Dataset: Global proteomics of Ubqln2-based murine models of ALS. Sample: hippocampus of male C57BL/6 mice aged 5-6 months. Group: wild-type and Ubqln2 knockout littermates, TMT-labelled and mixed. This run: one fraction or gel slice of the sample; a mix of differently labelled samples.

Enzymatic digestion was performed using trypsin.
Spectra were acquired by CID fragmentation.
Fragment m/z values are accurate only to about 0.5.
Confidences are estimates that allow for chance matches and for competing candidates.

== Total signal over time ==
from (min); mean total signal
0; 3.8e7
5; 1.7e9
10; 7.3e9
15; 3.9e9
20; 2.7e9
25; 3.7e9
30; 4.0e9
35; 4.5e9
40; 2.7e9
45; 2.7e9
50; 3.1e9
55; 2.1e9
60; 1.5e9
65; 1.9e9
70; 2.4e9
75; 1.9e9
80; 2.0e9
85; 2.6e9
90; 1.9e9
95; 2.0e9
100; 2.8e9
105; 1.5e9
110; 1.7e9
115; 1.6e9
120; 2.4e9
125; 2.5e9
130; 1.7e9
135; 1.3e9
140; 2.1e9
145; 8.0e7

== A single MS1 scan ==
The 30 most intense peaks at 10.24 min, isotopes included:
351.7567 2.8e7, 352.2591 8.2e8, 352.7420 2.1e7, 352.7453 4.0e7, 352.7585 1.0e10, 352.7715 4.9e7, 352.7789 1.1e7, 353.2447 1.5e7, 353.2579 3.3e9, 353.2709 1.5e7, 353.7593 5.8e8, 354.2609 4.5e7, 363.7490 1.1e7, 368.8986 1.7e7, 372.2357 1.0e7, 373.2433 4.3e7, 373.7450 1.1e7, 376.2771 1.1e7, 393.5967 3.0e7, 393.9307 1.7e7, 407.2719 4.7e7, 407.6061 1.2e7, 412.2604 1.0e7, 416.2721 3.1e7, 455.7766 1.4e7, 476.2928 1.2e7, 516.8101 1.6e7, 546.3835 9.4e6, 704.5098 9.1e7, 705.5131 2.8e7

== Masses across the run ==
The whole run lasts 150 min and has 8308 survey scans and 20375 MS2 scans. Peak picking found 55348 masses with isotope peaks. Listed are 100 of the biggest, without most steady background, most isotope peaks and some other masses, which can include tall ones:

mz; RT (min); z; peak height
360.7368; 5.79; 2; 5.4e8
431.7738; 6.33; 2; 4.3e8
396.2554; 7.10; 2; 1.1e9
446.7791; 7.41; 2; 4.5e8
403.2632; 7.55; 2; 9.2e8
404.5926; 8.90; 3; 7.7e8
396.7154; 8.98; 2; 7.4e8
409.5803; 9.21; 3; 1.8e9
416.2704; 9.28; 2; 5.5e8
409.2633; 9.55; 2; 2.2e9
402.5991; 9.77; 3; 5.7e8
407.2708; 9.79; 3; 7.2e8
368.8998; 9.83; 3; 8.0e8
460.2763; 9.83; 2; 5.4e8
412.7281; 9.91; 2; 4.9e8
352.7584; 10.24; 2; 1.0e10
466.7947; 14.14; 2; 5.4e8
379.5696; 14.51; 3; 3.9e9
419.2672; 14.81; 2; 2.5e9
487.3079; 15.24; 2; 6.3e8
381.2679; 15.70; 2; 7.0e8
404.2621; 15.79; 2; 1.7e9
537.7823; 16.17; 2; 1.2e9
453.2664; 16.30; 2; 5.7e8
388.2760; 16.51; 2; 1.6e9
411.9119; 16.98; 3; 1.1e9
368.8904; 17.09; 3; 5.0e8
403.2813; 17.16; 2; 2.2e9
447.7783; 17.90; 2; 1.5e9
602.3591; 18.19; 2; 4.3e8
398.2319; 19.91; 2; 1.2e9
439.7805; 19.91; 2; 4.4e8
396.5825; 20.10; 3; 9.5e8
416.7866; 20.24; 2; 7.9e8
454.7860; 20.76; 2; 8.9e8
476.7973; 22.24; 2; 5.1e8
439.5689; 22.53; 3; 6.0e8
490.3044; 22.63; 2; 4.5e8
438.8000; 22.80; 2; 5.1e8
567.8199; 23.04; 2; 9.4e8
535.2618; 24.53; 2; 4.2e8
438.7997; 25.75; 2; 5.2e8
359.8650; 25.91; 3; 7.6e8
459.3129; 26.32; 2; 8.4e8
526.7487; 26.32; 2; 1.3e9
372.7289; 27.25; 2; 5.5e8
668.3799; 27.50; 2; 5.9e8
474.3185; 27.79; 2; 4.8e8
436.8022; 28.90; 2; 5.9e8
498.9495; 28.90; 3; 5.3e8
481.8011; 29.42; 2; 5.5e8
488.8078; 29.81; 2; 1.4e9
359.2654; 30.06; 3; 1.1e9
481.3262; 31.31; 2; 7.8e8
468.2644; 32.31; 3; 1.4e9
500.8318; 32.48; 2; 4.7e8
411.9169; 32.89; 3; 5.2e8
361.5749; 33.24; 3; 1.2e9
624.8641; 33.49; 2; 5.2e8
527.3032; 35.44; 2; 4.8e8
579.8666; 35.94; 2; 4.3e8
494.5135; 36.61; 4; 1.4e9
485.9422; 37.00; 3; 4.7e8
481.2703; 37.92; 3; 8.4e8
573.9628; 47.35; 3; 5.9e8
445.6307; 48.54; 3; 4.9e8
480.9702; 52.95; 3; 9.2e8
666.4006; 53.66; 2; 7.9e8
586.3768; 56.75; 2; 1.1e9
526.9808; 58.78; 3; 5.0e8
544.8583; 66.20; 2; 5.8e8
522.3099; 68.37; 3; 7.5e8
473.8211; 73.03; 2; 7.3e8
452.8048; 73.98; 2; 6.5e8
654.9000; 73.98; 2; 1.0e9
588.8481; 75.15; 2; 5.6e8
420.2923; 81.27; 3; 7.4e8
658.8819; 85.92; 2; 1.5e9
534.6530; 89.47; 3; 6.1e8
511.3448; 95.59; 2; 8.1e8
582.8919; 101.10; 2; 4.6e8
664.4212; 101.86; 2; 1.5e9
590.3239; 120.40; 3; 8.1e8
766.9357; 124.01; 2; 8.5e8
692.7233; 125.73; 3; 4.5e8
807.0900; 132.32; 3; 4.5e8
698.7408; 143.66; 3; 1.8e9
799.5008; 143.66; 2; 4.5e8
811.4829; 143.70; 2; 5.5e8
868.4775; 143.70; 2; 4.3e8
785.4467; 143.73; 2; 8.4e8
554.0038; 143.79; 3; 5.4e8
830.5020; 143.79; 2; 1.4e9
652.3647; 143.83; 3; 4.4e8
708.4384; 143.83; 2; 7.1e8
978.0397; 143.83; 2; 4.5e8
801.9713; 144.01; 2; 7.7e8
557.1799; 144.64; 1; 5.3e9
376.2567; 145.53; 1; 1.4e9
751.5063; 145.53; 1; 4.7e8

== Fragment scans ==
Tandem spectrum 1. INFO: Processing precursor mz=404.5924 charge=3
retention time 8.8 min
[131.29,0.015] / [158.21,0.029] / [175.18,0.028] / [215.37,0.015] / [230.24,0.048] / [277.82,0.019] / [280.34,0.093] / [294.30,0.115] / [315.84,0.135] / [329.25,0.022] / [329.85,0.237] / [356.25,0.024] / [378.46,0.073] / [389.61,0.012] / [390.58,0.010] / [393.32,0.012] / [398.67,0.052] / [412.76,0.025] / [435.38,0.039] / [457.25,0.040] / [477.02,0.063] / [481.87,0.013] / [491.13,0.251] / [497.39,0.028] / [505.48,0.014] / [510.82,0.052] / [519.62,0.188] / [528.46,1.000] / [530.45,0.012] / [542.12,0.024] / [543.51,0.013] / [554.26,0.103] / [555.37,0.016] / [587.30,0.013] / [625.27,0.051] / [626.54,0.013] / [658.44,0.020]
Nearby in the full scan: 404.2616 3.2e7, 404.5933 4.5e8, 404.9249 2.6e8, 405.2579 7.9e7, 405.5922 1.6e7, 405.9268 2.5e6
What it could be:
#1 (tmt)-K(tmt)APPQGR (0.98)
Explained peaks:
  175.18 y1
  457.25 y4
  554.26 y5
  625.27 y6
  294.30 b1++
  658.44 b2
  329.85 b2++
  378.46 b3++
  491.13 b5++
  519.62 b6++
  555.37 y5 M+1

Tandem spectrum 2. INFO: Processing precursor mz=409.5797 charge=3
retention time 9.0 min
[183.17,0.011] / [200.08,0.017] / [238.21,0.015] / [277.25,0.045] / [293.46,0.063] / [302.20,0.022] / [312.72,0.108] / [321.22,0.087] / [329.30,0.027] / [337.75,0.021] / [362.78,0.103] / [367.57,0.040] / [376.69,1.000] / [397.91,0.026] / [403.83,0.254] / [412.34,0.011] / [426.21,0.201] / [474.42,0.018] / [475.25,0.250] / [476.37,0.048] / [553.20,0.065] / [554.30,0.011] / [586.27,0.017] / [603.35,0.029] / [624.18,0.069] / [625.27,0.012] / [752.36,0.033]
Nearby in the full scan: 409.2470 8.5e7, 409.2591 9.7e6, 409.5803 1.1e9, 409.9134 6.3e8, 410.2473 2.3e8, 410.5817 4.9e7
What it could be:
#1 (tmt)-HGEAQVK(tmt) (0.98)
Explained peaks:
  475.25 y2
  603.35 y3
  302.20 y3++
  337.75 y4++
  553.20 b3
  277.25 b3++
  624.18 b4
  312.72 b4++
  752.36 b5
  376.69 b5++
  426.21 b6++
  367.57 b5-H2O++
  403.83 prec-H2O+++
  476.37 y2 M+1
  554.30 b3 M+1
  625.27 b4 M+1

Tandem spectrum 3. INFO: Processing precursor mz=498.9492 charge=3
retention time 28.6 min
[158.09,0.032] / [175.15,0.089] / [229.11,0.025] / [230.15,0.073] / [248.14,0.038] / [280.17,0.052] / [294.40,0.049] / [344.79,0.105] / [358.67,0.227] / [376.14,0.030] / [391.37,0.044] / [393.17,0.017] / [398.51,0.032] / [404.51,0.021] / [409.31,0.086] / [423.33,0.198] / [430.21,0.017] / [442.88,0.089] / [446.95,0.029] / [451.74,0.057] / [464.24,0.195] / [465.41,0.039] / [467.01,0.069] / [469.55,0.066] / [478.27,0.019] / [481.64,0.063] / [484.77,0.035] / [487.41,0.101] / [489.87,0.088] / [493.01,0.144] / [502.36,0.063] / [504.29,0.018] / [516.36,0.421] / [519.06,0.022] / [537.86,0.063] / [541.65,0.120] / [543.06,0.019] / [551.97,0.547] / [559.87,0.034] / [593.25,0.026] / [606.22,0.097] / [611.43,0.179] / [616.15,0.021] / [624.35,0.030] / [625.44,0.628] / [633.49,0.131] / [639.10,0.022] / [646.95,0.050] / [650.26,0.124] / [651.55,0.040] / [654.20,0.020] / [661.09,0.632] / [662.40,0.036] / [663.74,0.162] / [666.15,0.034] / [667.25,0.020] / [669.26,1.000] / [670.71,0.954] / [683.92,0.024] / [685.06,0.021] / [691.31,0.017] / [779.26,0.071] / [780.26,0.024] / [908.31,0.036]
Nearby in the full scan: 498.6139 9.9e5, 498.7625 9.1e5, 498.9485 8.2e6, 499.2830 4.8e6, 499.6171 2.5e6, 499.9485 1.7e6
What it could be:
#1 (tmt)-K(tmt)EEGEAFAR (0.99)
Explained peaks:
  175.15 y1
  393.17 y3
  464.24 y4
  593.25 y5
  650.26 y6
  779.26 y7
  908.31 y8
  358.67 b2++
  423.33 b3++
  451.74 b4++
  516.36 b5++
  551.97 b6++
  625.44 b7++
  661.09 b8++
  158.09 y1-NH3
  229.11 y2-NH3
  376.14 y3-NH3
  442.88 b4-H2O++
  493.01 prec-H2O+++
  465.41 y4 M+1
  780.26 y7 M+1

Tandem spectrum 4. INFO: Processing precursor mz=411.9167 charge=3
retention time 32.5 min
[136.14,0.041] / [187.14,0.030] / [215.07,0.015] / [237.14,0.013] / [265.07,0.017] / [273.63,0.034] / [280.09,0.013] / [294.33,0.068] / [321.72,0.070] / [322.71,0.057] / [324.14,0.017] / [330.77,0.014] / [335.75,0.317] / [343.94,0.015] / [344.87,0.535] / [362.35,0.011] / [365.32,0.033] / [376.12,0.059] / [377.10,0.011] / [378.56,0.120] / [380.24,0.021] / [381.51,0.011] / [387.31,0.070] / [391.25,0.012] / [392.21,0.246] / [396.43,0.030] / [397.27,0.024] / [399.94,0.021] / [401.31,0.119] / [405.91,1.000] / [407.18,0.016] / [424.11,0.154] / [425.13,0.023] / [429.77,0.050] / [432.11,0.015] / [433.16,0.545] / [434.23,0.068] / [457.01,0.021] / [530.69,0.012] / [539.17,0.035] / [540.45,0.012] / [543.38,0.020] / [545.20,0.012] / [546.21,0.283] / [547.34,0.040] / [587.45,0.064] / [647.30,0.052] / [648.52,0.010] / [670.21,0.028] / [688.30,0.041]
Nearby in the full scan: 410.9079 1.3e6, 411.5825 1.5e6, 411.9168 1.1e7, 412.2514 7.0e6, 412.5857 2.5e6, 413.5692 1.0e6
What it could be:
#1 (tmt)-GHYTIGK(tmt) (0.98)
Explained peaks:
  376.12 y1
  433.16 y2
  546.21 y3
  273.63 y3++
  647.30 y4
  424.11 b2
  688.30 b4
  344.87 b4++
  401.31 b5++
  429.77 b6++
  670.21 b4-H2O
  335.75 b4-H2O++
  392.21 b5-H2O++
  377.10 y1 M+1
  425.13 b2 M+1
  434.23 y2 M+1
  547.34 y3 M+1

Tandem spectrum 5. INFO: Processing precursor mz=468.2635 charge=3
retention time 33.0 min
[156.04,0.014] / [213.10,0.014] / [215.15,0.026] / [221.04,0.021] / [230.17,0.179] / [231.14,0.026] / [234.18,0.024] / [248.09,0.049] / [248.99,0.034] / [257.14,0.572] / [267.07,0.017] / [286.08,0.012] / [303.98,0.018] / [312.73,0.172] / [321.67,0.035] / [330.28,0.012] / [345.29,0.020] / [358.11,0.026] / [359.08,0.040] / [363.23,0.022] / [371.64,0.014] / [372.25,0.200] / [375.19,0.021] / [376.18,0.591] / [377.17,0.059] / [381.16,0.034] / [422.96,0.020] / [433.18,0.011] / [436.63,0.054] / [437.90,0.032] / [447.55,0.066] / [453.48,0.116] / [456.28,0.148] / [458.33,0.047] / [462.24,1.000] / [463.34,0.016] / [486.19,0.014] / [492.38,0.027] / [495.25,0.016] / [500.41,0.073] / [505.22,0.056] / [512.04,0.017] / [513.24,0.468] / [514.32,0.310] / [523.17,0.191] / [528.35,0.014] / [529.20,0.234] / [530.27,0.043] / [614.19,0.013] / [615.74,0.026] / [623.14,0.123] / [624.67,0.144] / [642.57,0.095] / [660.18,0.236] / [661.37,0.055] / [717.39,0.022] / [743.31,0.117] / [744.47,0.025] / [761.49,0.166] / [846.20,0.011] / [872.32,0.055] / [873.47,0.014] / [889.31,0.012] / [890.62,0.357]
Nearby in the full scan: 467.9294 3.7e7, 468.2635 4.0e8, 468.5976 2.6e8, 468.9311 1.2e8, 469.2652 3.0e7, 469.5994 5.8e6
What it could be:
#1 (tmt)-EVAMTEHK(tmt) (0.99)
Explained peaks:
  376.18 y1
  513.24 y2
  257.14 y2++
  642.57 y3
  743.31 y4
  437.90 y5++
  523.17 y7++
  359.08 b1
  458.33 b2
  529.20 b3
  660.18 b4
  761.49 b5
  381.16 b5++
  358.11 y1-H2O
  872.32 b6-H2O
  372.25 y4++ or b5-H2O++
  462.24 prec-H2O+++
  377.17 y1 M+1
  530.27 b3 M+1
  661.37 b4 M+1
  744.47 y4 M+1
  873.47 b6-H2O M+1

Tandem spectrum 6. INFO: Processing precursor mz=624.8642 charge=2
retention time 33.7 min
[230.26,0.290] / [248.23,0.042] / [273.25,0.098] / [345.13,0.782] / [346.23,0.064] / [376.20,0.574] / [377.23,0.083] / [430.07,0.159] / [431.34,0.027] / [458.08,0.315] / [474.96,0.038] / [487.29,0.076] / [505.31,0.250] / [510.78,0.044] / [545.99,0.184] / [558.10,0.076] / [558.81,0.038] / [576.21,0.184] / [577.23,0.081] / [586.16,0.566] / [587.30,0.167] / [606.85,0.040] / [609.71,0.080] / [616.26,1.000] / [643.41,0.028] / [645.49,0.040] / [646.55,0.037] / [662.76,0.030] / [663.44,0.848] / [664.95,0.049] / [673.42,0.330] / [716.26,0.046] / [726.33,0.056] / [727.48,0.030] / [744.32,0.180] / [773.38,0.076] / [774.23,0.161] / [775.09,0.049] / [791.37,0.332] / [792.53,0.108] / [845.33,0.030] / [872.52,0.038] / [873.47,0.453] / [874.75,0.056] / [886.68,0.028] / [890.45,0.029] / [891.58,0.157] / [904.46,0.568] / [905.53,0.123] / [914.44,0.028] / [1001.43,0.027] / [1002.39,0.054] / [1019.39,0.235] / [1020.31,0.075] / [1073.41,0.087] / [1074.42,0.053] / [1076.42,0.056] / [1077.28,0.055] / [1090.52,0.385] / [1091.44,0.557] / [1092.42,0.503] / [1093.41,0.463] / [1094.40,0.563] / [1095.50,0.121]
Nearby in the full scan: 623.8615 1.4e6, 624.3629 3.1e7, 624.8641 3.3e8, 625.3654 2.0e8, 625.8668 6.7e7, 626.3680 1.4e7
What it could be:
#1 (tmt)-DLQSAEK(tmt) (0.99)
Explained peaks:
  376.20 y1
  505.31 y2
  576.21 y3
  663.44 y4
  791.37 y5
  904.46 y6
  345.13 b1
  458.08 b2
  586.16 b3
  673.42 b4
  744.32 b5
  873.47 b6
  487.29 y2-H2O
  773.38 y5-H2O
  774.23 y5-NH3
  726.33 b5-H2O
  430.07 a2
  377.23 y1 M+1
  577.23 y3 M+1
  587.30 b3 M+1
  727.48 b5-H2O M+1
  775.09 y5-NH3 M+1
  792.53 y5 M+1
  905.53 y6 M+1

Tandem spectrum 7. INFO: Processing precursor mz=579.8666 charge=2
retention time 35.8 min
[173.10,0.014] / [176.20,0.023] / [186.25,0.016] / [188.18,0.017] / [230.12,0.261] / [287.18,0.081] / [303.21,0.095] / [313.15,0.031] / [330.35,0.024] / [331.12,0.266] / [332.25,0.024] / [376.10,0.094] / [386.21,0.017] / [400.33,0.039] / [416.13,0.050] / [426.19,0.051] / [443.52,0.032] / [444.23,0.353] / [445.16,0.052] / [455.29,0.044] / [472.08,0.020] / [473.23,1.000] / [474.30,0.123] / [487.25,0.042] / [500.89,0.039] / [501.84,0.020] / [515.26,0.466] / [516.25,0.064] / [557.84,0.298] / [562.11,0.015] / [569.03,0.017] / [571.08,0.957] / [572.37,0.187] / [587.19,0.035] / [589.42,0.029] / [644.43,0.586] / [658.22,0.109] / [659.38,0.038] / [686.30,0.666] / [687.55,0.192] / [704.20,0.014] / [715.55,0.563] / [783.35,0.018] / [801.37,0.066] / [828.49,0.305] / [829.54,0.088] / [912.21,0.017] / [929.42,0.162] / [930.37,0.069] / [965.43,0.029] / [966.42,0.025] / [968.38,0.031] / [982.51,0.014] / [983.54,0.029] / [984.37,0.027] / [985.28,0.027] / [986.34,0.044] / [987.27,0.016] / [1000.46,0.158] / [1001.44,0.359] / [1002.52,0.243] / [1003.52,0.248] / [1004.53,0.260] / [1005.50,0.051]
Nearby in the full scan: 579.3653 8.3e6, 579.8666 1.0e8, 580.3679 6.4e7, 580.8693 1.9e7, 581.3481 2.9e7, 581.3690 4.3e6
What it could be:
#1 (tmt)-TLAGNPK(tmt) (0.99)
Explained peaks:
  376.10 y1
  473.23 y2
  587.19 y3
  644.43 y4
  715.55 y5
  828.49 y6
  331.12 b1
  444.23 b2
  515.26 b3
  572.37 b4
  686.30 b5
  783.35 b6
  455.29 y2-H2O
  426.19 b2-H2O
  303.21 a1
  487.25 a3
  571.08 prec-H2O++
  445.16 b2 M+1
  474.30 y2 M+1
  516.25 b3 M+1
  829.54 y6 M+1

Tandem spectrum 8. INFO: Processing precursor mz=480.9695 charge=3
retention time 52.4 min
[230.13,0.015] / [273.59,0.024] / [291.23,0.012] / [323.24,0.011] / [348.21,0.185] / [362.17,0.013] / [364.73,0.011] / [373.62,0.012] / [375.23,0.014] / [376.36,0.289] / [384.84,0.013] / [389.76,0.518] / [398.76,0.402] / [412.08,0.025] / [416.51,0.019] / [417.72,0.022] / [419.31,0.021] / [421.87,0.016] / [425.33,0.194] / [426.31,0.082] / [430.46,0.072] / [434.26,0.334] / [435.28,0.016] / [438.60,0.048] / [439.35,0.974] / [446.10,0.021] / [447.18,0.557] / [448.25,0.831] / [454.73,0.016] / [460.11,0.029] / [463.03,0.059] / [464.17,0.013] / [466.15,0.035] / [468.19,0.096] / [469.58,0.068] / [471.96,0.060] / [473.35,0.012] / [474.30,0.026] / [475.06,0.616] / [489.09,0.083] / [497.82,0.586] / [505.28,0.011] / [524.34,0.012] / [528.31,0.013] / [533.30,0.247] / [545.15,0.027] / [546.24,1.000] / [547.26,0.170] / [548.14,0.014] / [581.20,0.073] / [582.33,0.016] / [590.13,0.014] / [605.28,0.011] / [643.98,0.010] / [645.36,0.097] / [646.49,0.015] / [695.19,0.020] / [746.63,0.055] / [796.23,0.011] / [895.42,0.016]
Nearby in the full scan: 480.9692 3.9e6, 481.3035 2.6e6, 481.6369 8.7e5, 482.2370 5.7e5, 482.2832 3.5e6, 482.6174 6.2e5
What it could be:
#1 (tmt)-THINTVVAK(tmt) (0.99)
Explained peaks:
  376.36 y1
  447.18 y2
  546.24 y3
  273.59 y3++
  645.36 y4
  468.19 b2
  581.20 b3
  695.19 b4
  348.21 b4++
  398.76 b5++
  448.25 b6++
  497.82 b7++
  533.30 b8++
  389.76 b5-H2O++
  439.35 b6-H2O++
  489.09 b7-H2O++ or b7-NH3++
  475.06 prec-H2O+++
  547.26 y3 M+1
  582.33 b3 M+1
  646.49 y4 M+1

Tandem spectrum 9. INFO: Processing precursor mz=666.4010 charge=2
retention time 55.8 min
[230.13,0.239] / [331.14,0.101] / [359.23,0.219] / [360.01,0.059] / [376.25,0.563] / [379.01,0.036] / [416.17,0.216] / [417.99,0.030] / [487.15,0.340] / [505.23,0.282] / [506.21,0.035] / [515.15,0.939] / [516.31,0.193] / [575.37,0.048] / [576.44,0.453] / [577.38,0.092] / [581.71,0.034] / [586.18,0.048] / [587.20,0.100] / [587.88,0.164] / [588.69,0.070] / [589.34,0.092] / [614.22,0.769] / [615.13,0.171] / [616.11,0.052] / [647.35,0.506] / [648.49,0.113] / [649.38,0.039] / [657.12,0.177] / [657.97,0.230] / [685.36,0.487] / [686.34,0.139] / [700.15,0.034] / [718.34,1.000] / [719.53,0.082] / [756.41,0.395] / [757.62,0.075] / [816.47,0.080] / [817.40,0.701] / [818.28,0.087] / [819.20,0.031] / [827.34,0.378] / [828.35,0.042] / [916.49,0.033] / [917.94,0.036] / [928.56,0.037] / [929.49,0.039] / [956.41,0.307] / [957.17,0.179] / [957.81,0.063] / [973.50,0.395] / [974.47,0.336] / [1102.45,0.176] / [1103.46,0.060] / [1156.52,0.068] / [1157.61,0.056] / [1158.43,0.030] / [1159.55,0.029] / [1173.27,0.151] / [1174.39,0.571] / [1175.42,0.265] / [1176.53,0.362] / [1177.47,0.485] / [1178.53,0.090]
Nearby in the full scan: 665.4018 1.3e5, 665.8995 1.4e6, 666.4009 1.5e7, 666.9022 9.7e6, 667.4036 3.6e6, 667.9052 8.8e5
What it could be:
#1 (tmt)-EGVVAAAEK(tmt) (0.99)
Explained peaks:
  376.25 y1
  505.23 y2
  576.44 y3
  647.35 y4
  718.34 y5
  817.40 y6
  916.49 y7
  973.50 y8
  359.23 b1
  416.17 b2
  515.15 b3
  614.22 b4
  685.36 b5
  756.41 b6
  827.34 b7
  956.41 b8
  331.14 a1
  487.15 a3 or y8++
  657.12 prec-H2O++
  506.21 y2 M+1
  516.31 b3 M+1
  577.38 y3 M+1
  615.13 b4 M+1
  648.49 y4 M+1
  686.34 b5 M+1
  719.53 y5 M+1
  818.28 y6 M+1
  828.35 b7 M+1

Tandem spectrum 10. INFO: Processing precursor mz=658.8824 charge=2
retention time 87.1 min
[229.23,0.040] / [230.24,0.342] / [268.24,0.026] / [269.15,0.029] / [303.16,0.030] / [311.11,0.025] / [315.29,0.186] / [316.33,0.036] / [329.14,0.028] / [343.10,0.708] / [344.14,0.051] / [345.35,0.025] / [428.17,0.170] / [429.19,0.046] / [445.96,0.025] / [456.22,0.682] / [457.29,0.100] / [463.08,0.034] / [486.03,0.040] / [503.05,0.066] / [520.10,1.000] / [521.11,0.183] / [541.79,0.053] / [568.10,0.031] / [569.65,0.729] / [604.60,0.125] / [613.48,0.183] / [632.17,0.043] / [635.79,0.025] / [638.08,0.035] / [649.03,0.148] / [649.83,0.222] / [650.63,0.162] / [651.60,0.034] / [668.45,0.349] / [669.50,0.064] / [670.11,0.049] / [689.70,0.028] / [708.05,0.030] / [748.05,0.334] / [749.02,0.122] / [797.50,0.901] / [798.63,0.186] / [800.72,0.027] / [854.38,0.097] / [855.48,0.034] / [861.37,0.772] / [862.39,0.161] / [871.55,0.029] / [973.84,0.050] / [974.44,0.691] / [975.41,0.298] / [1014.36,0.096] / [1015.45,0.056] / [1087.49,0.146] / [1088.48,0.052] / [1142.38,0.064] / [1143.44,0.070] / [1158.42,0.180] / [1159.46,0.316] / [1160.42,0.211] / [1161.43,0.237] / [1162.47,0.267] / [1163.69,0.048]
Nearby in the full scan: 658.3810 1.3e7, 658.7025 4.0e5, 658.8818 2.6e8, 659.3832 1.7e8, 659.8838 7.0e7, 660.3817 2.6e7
What it could be:
#1 (tmt)-LIIVEGC(cam)QR (0.99)
Explained peaks:
  303.16 y2
  463.08 y3
  520.10 y4
  861.37 y7
  974.44 y8
  343.10 b1
  456.22 b2
  668.45 b4
  797.50 b5
  854.38 b6
  1014.36 b7
  503.05 y4-NH3
  632.17 y5-NH3
  315.29 a1
  428.17 a2
  649.83 prec-H2O++
  457.29 b2 M+1
  521.11 y4 M+1
  669.50 b4 M+1
  798.63 b5 M+1
  855.48 b6 M+1
  862.39 y7 M+1
  975.41 y8 M+1
  1015.45 b7 M+1

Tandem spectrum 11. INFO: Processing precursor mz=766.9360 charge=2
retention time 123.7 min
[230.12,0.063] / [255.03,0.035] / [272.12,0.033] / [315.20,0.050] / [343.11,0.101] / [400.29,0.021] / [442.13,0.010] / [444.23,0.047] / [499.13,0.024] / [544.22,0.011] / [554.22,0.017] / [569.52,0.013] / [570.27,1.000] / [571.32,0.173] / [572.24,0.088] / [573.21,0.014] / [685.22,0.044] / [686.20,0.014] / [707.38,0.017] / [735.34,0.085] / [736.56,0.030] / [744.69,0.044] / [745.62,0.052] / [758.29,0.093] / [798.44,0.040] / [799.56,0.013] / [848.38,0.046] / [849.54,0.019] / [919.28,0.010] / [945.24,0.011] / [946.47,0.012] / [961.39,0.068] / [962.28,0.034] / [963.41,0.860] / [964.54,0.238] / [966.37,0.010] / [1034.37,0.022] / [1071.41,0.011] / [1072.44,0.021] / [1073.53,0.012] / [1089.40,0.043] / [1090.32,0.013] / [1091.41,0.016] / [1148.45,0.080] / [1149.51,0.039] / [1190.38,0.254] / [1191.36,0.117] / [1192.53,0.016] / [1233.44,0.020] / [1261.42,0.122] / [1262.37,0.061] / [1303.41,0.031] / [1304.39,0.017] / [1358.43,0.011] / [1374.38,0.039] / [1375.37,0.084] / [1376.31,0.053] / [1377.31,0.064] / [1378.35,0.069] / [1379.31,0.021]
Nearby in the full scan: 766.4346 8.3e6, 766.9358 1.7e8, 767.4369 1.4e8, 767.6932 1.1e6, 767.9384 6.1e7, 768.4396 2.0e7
What it could be:
#1 (tmt)-ITQYLDAGGIPR (0.99)
Explained peaks:
  272.12 y2
  442.13 y4
  499.13 y5
  570.27 y6
  685.22 y7
  798.44 y8
  961.39 y9
  1089.40 y10
  1190.38 y11
  343.11 b1
  444.23 b2
  572.24 b3
  735.34 b4
  848.38 b5
  963.41 b6
  1034.37 b7
  1148.45 b9
  1261.42 b10
  255.03 y2-NH3
  1071.41 y10-H2O
  1072.44 y10-NH3
  554.22 b3-H2O
  315.20 a1
  544.22 a3
  571.32 y6 M+1
  573.21 b3 M+1
  686.20 y7 M+1
  799.56 y8 M+1
  849.54 b5 M+1
  962.28 y9 M+1
  964.54 b6 M+1
  1090.32 y10 M+1
  1149.51 b9 M+1
  1191.36 y11 M+1
  1262.37 b10 M+1

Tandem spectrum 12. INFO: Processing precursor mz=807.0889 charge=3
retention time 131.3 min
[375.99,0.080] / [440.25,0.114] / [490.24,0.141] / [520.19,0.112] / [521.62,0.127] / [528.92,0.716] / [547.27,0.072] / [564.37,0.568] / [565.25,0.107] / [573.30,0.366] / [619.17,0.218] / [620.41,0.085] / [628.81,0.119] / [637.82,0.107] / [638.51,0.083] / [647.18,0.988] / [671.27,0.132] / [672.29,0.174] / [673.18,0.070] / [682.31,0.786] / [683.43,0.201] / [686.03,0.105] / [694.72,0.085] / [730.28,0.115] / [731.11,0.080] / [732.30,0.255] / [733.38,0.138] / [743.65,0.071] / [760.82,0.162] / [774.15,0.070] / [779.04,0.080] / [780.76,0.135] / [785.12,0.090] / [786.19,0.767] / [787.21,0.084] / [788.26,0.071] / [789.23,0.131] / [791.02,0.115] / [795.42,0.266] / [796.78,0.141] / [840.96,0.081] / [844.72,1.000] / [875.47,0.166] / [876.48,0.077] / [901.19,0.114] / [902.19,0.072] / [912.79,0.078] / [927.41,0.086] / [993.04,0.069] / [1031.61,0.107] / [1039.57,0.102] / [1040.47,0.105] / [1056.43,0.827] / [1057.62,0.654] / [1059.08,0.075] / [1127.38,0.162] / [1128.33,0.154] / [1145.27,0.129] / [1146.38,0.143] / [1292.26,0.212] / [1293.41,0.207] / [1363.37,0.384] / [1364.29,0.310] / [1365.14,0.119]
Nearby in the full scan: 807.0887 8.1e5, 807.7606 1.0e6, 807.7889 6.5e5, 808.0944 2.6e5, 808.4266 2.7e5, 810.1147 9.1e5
What it could be:
#1 (tmt)-DATNVGDEGGFAPNILENK(tmt) (0.99)
Explained peaks:
  375.99 y1
  490.24 y2
  619.17 y3
  732.30 y4
  1056.43 y7
  528.92 y7++
  694.72 y11++
  730.28 b5
  1145.27 b10
  573.30 b10++
  1292.26 b11
  647.18 b11++
  1363.37 b12
  682.31 b12++
  844.72 b15++
  901.19 b16++
  628.81 y9-H2O++
  564.37 y8++ or b10-H2O++
  637.82 y9++ or b11-H2O++
  1127.38 y8 or b10-H2O
  733.38 y4 M+1
  1057.62 y7 M+1
  1293.41 b11 M+1
  1364.29 b12 M+1

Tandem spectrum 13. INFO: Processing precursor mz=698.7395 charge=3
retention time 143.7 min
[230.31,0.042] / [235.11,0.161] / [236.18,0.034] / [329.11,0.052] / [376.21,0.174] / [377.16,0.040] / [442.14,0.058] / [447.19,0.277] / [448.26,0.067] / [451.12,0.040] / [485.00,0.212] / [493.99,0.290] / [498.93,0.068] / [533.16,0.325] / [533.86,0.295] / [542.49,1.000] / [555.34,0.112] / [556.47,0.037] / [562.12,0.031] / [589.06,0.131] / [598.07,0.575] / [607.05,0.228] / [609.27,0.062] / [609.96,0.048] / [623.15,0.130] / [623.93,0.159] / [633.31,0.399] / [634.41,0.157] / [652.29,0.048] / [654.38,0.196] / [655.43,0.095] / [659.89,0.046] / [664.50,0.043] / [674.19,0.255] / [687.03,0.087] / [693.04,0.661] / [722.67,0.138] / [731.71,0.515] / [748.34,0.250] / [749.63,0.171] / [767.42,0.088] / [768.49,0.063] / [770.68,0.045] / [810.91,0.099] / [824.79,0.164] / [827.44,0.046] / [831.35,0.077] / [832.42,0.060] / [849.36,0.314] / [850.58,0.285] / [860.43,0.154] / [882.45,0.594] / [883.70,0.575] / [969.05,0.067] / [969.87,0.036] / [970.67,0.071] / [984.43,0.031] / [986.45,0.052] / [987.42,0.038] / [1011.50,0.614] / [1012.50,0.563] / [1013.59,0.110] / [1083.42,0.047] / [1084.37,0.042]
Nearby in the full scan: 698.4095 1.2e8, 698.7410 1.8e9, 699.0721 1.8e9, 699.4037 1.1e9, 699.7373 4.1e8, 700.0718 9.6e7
What it could be:
#1 (tmt)-VLLVIDEPHTDWAK(tmt) (0.99)
Explained peaks:
  376.21 y1
  447.19 y2
  633.31 y3
  748.34 y4
  849.36 y5
  986.45 y6
  1083.42 y7
  542.49 y7++
  607.05 y8++
  329.11 b1
  442.14 b2
  555.34 b3
  654.38 b4
  767.42 b5
  882.45 b6
  1011.50 b7
  623.15 b9++
  674.19 b10++
  731.71 b11++
  824.79 b12++
  860.43 b13++
  831.35 y5-H2O
  533.16 y7-H2O++
  693.04 prec-H2O+++
  377.16 y1 M+1
  448.26 y2 M+1
  556.47 b3 M+1
  634.41 y3 M+1
  655.43 b4 M+1
  987.42 y6 M+1

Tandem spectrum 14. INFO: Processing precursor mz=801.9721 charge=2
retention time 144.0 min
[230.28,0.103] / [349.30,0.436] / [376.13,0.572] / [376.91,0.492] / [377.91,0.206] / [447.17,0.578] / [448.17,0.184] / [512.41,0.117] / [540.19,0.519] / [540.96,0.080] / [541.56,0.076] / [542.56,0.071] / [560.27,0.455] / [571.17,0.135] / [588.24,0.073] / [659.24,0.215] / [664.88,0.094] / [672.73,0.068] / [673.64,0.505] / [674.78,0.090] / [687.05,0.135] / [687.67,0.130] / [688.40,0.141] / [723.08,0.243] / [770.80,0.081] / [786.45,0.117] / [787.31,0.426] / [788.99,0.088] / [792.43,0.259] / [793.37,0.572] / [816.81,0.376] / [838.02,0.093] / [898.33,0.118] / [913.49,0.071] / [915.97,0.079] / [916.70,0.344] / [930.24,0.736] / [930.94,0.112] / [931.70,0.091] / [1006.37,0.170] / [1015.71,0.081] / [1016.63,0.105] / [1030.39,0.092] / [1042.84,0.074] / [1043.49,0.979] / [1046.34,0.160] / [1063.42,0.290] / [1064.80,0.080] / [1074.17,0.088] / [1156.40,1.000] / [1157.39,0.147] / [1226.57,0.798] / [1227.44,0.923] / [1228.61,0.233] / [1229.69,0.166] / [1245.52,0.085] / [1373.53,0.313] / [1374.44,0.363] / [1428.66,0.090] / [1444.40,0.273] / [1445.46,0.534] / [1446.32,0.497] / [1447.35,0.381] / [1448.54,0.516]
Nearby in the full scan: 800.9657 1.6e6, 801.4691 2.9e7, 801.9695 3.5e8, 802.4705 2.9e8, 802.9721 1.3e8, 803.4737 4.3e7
What it could be:
#1 (tmt)-FYFENLLAK(tmt) (0.99)
Explained peaks:
  376.13 y1
  447.17 y2
  560.27 y3
  673.64 y4
  787.31 y5
  916.70 y6
  1063.42 y7
  1226.57 y8
  540.19 b2
  687.05 b3
  930.24 b5
  1043.49 b6
  1156.40 b7
  1227.44 b8
  898.33 y6-H2O
  913.49 b5-NH3
  349.30 a1
  659.24 a3
  448.17 y2 M+1
  674.78 y4 M+1
  1157.39 b7 M+1
  1228.61 b8 M+1

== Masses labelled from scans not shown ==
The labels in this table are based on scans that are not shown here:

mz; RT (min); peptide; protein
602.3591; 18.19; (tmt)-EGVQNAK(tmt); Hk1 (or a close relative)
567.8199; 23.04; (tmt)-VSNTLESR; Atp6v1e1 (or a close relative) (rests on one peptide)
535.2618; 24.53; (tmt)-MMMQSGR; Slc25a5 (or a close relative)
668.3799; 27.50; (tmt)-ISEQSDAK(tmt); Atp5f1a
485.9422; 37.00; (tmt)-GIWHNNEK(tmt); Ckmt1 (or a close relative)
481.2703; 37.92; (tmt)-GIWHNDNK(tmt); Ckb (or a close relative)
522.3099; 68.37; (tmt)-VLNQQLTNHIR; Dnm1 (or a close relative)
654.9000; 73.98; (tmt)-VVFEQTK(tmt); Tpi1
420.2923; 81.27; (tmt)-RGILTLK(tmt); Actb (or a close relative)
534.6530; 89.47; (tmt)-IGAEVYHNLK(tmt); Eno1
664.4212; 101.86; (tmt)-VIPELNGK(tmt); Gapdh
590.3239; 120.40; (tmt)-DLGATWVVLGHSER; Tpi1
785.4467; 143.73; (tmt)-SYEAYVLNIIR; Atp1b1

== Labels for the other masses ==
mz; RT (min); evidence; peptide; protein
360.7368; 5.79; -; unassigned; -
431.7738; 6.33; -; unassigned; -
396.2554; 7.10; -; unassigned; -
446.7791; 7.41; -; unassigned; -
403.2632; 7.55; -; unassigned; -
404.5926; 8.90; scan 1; (tmt)-K(tmt)APPQGR; Nsf
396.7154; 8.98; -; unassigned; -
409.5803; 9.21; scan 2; (tmt)-HGEAQVK(tmt); Pgam1 (or a close relative)
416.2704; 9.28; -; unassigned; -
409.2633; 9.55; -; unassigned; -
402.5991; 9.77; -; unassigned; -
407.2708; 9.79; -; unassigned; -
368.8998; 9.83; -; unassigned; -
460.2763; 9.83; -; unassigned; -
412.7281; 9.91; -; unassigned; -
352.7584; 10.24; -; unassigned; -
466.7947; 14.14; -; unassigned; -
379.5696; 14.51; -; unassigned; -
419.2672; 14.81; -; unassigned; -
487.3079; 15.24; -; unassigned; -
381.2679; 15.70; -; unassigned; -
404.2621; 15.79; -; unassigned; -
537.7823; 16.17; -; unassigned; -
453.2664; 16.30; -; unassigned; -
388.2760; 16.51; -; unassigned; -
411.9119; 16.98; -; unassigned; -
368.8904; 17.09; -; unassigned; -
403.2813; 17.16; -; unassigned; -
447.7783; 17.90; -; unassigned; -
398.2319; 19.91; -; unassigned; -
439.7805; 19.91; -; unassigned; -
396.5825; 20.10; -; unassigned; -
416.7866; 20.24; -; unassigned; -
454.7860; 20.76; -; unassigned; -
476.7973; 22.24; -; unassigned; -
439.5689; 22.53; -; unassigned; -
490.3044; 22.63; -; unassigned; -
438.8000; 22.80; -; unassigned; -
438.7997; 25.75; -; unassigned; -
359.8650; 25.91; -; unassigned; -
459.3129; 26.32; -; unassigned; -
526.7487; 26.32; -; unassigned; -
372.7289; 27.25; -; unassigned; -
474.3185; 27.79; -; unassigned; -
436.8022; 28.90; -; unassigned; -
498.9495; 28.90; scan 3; (tmt)-K(tmt)EEGEAFAR; Rab2a
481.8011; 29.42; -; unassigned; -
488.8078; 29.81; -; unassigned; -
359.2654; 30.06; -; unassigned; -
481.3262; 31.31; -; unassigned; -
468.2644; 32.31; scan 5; (tmt)-EVAMTEHK(tmt); Atp1a3
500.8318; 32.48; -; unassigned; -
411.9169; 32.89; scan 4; (tmt)-GHYTIGK(tmt); Tuba1a (or a close relative)
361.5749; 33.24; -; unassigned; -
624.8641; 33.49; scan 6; (tmt)-DLQSAEK(tmt); Syt1
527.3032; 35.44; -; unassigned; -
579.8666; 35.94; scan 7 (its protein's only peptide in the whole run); (tmt)-TLAGNPK(tmt); Sh3bgrl3 (rests on one peptide)
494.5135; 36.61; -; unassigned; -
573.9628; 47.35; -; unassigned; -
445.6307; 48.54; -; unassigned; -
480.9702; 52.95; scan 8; (tmt)-THINTVVAK(tmt); Rtn1
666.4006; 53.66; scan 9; (tmt)-EGVVAAAEK(tmt); Snca (or a close relative)
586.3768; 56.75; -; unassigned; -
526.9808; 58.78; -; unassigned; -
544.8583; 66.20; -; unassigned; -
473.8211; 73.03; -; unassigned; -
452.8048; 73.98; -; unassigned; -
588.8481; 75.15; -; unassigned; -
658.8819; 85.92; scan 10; (tmt)-LIIVEGC(cam)QR; Atp1a2 (or a close relative)
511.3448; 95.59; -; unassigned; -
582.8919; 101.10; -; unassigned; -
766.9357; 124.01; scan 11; (tmt)-ITQYLDAGGIPR; Camk2a
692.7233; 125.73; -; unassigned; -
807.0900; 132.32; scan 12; (tmt)-DATNVGDEGGFAPNILENK(tmt); Eno1
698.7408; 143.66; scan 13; (tmt)-VLLVIDEPHTDWAK(tmt); Syn1
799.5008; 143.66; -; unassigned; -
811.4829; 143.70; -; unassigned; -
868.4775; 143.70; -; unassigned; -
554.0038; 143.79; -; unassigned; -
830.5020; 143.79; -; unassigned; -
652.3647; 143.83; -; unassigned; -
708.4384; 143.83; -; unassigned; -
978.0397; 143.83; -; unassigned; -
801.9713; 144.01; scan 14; (tmt)-FYFENLLAK(tmt); Camk2b
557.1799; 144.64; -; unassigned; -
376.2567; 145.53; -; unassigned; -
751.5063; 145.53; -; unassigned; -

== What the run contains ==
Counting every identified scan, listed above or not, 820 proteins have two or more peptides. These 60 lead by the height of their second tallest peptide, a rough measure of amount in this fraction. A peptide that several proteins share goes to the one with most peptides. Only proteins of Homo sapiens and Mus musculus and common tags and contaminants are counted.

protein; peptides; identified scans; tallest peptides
Triosephosphate isomerase (Tpi1, P17751); 4; 23; 1.0e9 8.1e8 6.6e7
Actin, cytoplasmic 1 (Actb, P60710); 11; 58; 1.2e9 7.4e8 1.0e8
Dynamin-1 (Dnm1, P39053); 5; 12; 7.5e8 5.3e8 3.3e8
Fructose-bisphosphate aldolase A (Aldoa, P05064); 9; 24; 1.6e9 5.2e8 9.4e7
Alpha-enolase (Eno1, P17182); 7; 27; 6.1e8 4.5e8 1.7e8
Protein phosphatase 3 catalytic subunit alpha (Ppp3ca, P63328); 7; 13; 6.0e8 4.5e8 2.8e7
Vesicle-fusing ATPase (Nsf, P46460); 8; 32; 7.7e8 4.0e8 3.7e8
Tubulin alpha-1A chain (Tuba1a, P68369) (or a close relative); 12; 24; 5.2e8 3.7e8 1.3e8
Calcium/calmodulin-dependent protein kinase type II subunit beta (Camk2b, P28652); 5; 9; 7.7e8 3.4e8 8.2e6
Microtubule-associated protein 2 (Map2, P20357); 11; 18; 3.7e8 3.0e8 1.9e8
Hexokinase-1 (Hk1, P17710); 5; 11; 4.3e8 2.9e8 2.2e8
14-3-3 protein epsilon (Ywhae, P62259); 6; 29; 3.1e8 2.3e8 8.6e6
Sodium/potassium-transporting ATPase subunit alpha-2 (Atp1a2, Q6PIE5); 7; 13; 1.5e9 2.3e8 3.3e7
Calcium/calmodulin-dependent protein kinase type II subunit alpha (Camk2a, P11798); 2; 12; 8.5e8 2.0e8
Actin-related protein 2/3 complex subunit 2 (Arpc2, Q9CVB6); 3; 7; 2.6e8 1.5e8 1.1e6
F-actin-capping protein subunit alpha-2 (Capza2, P47754); 3; 5; 2.3e8 1.5e8 5.8e7
ATP synthase F(1) complex subunit alpha, mitochondrial (Atp5f1a, Q03265); 3; 10; 5.9e8 1.4e8 7.8e6
Clathrin light chain A (Clta, O08585) (or a close relative); 2; 5; 1.6e8 1.4e8
Dihydropyrimidinase-related protein 1 (Crmp1, P97427); 4; 17; 6.2e8 1.3e8 3.4e5
Rab GDP dissociation inhibitor alpha (Gdi1, P50396); 7; 25; 1.5e8 1.2e8 2.6e6
Brain acid soluble protein 1 (Basp1, Q91XV3); 3; 6; 4.2e8 1.2e8 1.1e8
V-type proton ATPase subunit C 1 (Atp6v1c1, Q9Z1G3); 3; 3; 1.9e8 1.1e8 0
Microtubule-associated protein 1A (Map1a, Q9QYR6); 7; 8; 1.9e8 1.0e8 3.1e7
Microtubule-associated protein 1B (Map1b, P14873); 6; 8; 1.0e8 9.6e7 9.0e6
Heat shock cognate 71 kDa protein (Hspa8, P63017); 8; 23; 1.8e8 8.5e7 4.3e7
Spectrin alpha chain, non-erythrocytic 1 (Sptan1, P16546); 12; 20; 3.5e8 8.3e7 6.7e7
Heat shock protein HSP 90-alpha (Hsp90aa1, P07901); 6; 11; 1.8e8 7.9e7 1.3e7
Calreticulin (Calr, P14211); 3; 4; 9.9e7 7.9e7 2.3e7
Synaptojanin-1 (Synj1, Q8CHC4); 5; 6; 1.8e8 7.8e7 2.6e7
Clathrin heavy chain 1 (Cltc, Q68FD5); 8; 12; 2.5e8 7.7e7 5.7e6
Elongation factor 1-gamma (Eef1g, Q9D8N0); 3; 4; 1.4e8 7.7e7 2.7e7
Calcium-dependent secretion activator 1 (Cadps, Q80TJ1); 4; 9; 7.8e7 6.9e7 6.7e5
A-type potassium channel modulatory protein DPP6 (Dpp6, Q9Z218); 4; 5; 8.2e7 6.9e7 6.0e6
Heterogeneous nuclear ribonucleoproteins A2/B1 (Hnrnpa2b1, O88569); 2; 4; 9.0e7 6.9e7
Contactin-1 (Cntn1, P12960); 5; 5; 1.6e8 6.7e7 3.2e6
Phosphoglycerate kinase 1 (Pgk1, P09411); 5; 9; 3.4e8 6.4e7 2.1e7
Serine/threonine-protein phosphatase 5 (Ppp5c, Q60676); 5; 6; 6.3e7 6.0e7 1.6e7
Heat shock 70 kDa protein 12A (Hspa12a, Q8K0U4); 2; 2; 1.6e8 6.0e7
Neuronal-specific septin-3 (Septin3, Q9Z1S5); 3; 4; 2.5e8 5.8e7 1.4e7
Cytoplasmic dynein 1 heavy chain 1 (Dync1h1, Q9JHU4); 14; 16; 5.8e7 5.6e7 3.3e7
Glutathione S-transferase Mu 1 (Gstm1, P10649); 2; 2; 6.0e7 5.6e7
Peroxiredoxin-5, mitochondrial (Prdx5, P99029); 2; 2; 3.8e8 5.6e7
Syntaxin-binding protein 1 (Stxbp1, O08599); 4; 19; 3.2e8 5.4e7 0
Neuromodulin (Gap43, P06837); 2; 2; 5.4e7 5.4e7
Dihydropyrimidinase-related protein 2 (Dpysl2, A0AAQ4VMY7); 4; 18; 2.1e8 5.0e7 3.0e7
Sodium/potassium-transporting ATPase subunit alpha-1 (Atp1a1, Q8VDN2); 3; 4; 1.4e8 4.3e7 7.4e5
Guanine nucleotide-binding protein G(q) subunit alpha (Gnaq, P21279); 2; 4; 4.9e7 4.3e7
Guanine nucleotide-binding protein G(I)/G(S)/G(T) subunit beta-2 (Gnb2, P62880) (or a close relative); 2; 3; 4.9e7 4.3e7
Creatine kinase B-type (Ckb, Q04447); 5; 12; 8.4e8 4.2e7 9.7e6
SRC kinase signaling inhibitor 1 (Srcin1, Q9QWI6); 7; 11; 8.8e7 4.2e7 3.1e7
Ras-related protein Rab-3C (Rab3c, P62823); 3; 8; 7.6e7 4.2e7 2.7e6
Serine/threonine-protein phosphatase PP1-beta catalytic subunit (Ppp1cb, P62141); 4; 7; 1.1e8 4.2e7 3.0e6
Myosin-10 (Myh10, Q61879); 5; 6; 1.3e8 4.2e7 1.1e7
S-adenosylhomocysteine hydrolase-like protein 1 (Ahcyl1, Q80SW1); 4; 5; 9.1e7 4.2e7 2.1e7
Alpha-actinin-4 (Actn4, P57780); 2; 4; 7.3e7 4.2e7
Ankyrin-2 (Ank2, Q8C8R3); 12; 15; 1.6e8 4.0e7 2.5e7
Tubulin beta-2A chain (Tubb2a, Q7TMM9); 7; 15; 1.4e8 4.0e7 1.5e7
Gamma-enolase (Eno2, P17183); 3; 17; 1.0e8 3.9e7 2.7e7
Growth arrest-specific protein 7 (GAS7, O60861, Homo sapiens); 3; 3; 5.3e7 3.9e7 0
NADH dehydrogenase [ubiquinone] iron-sulfur protein 3, mitochondrial (Ndufs3, Q9DCT2); 2; 2; 1.4e8 3.9e7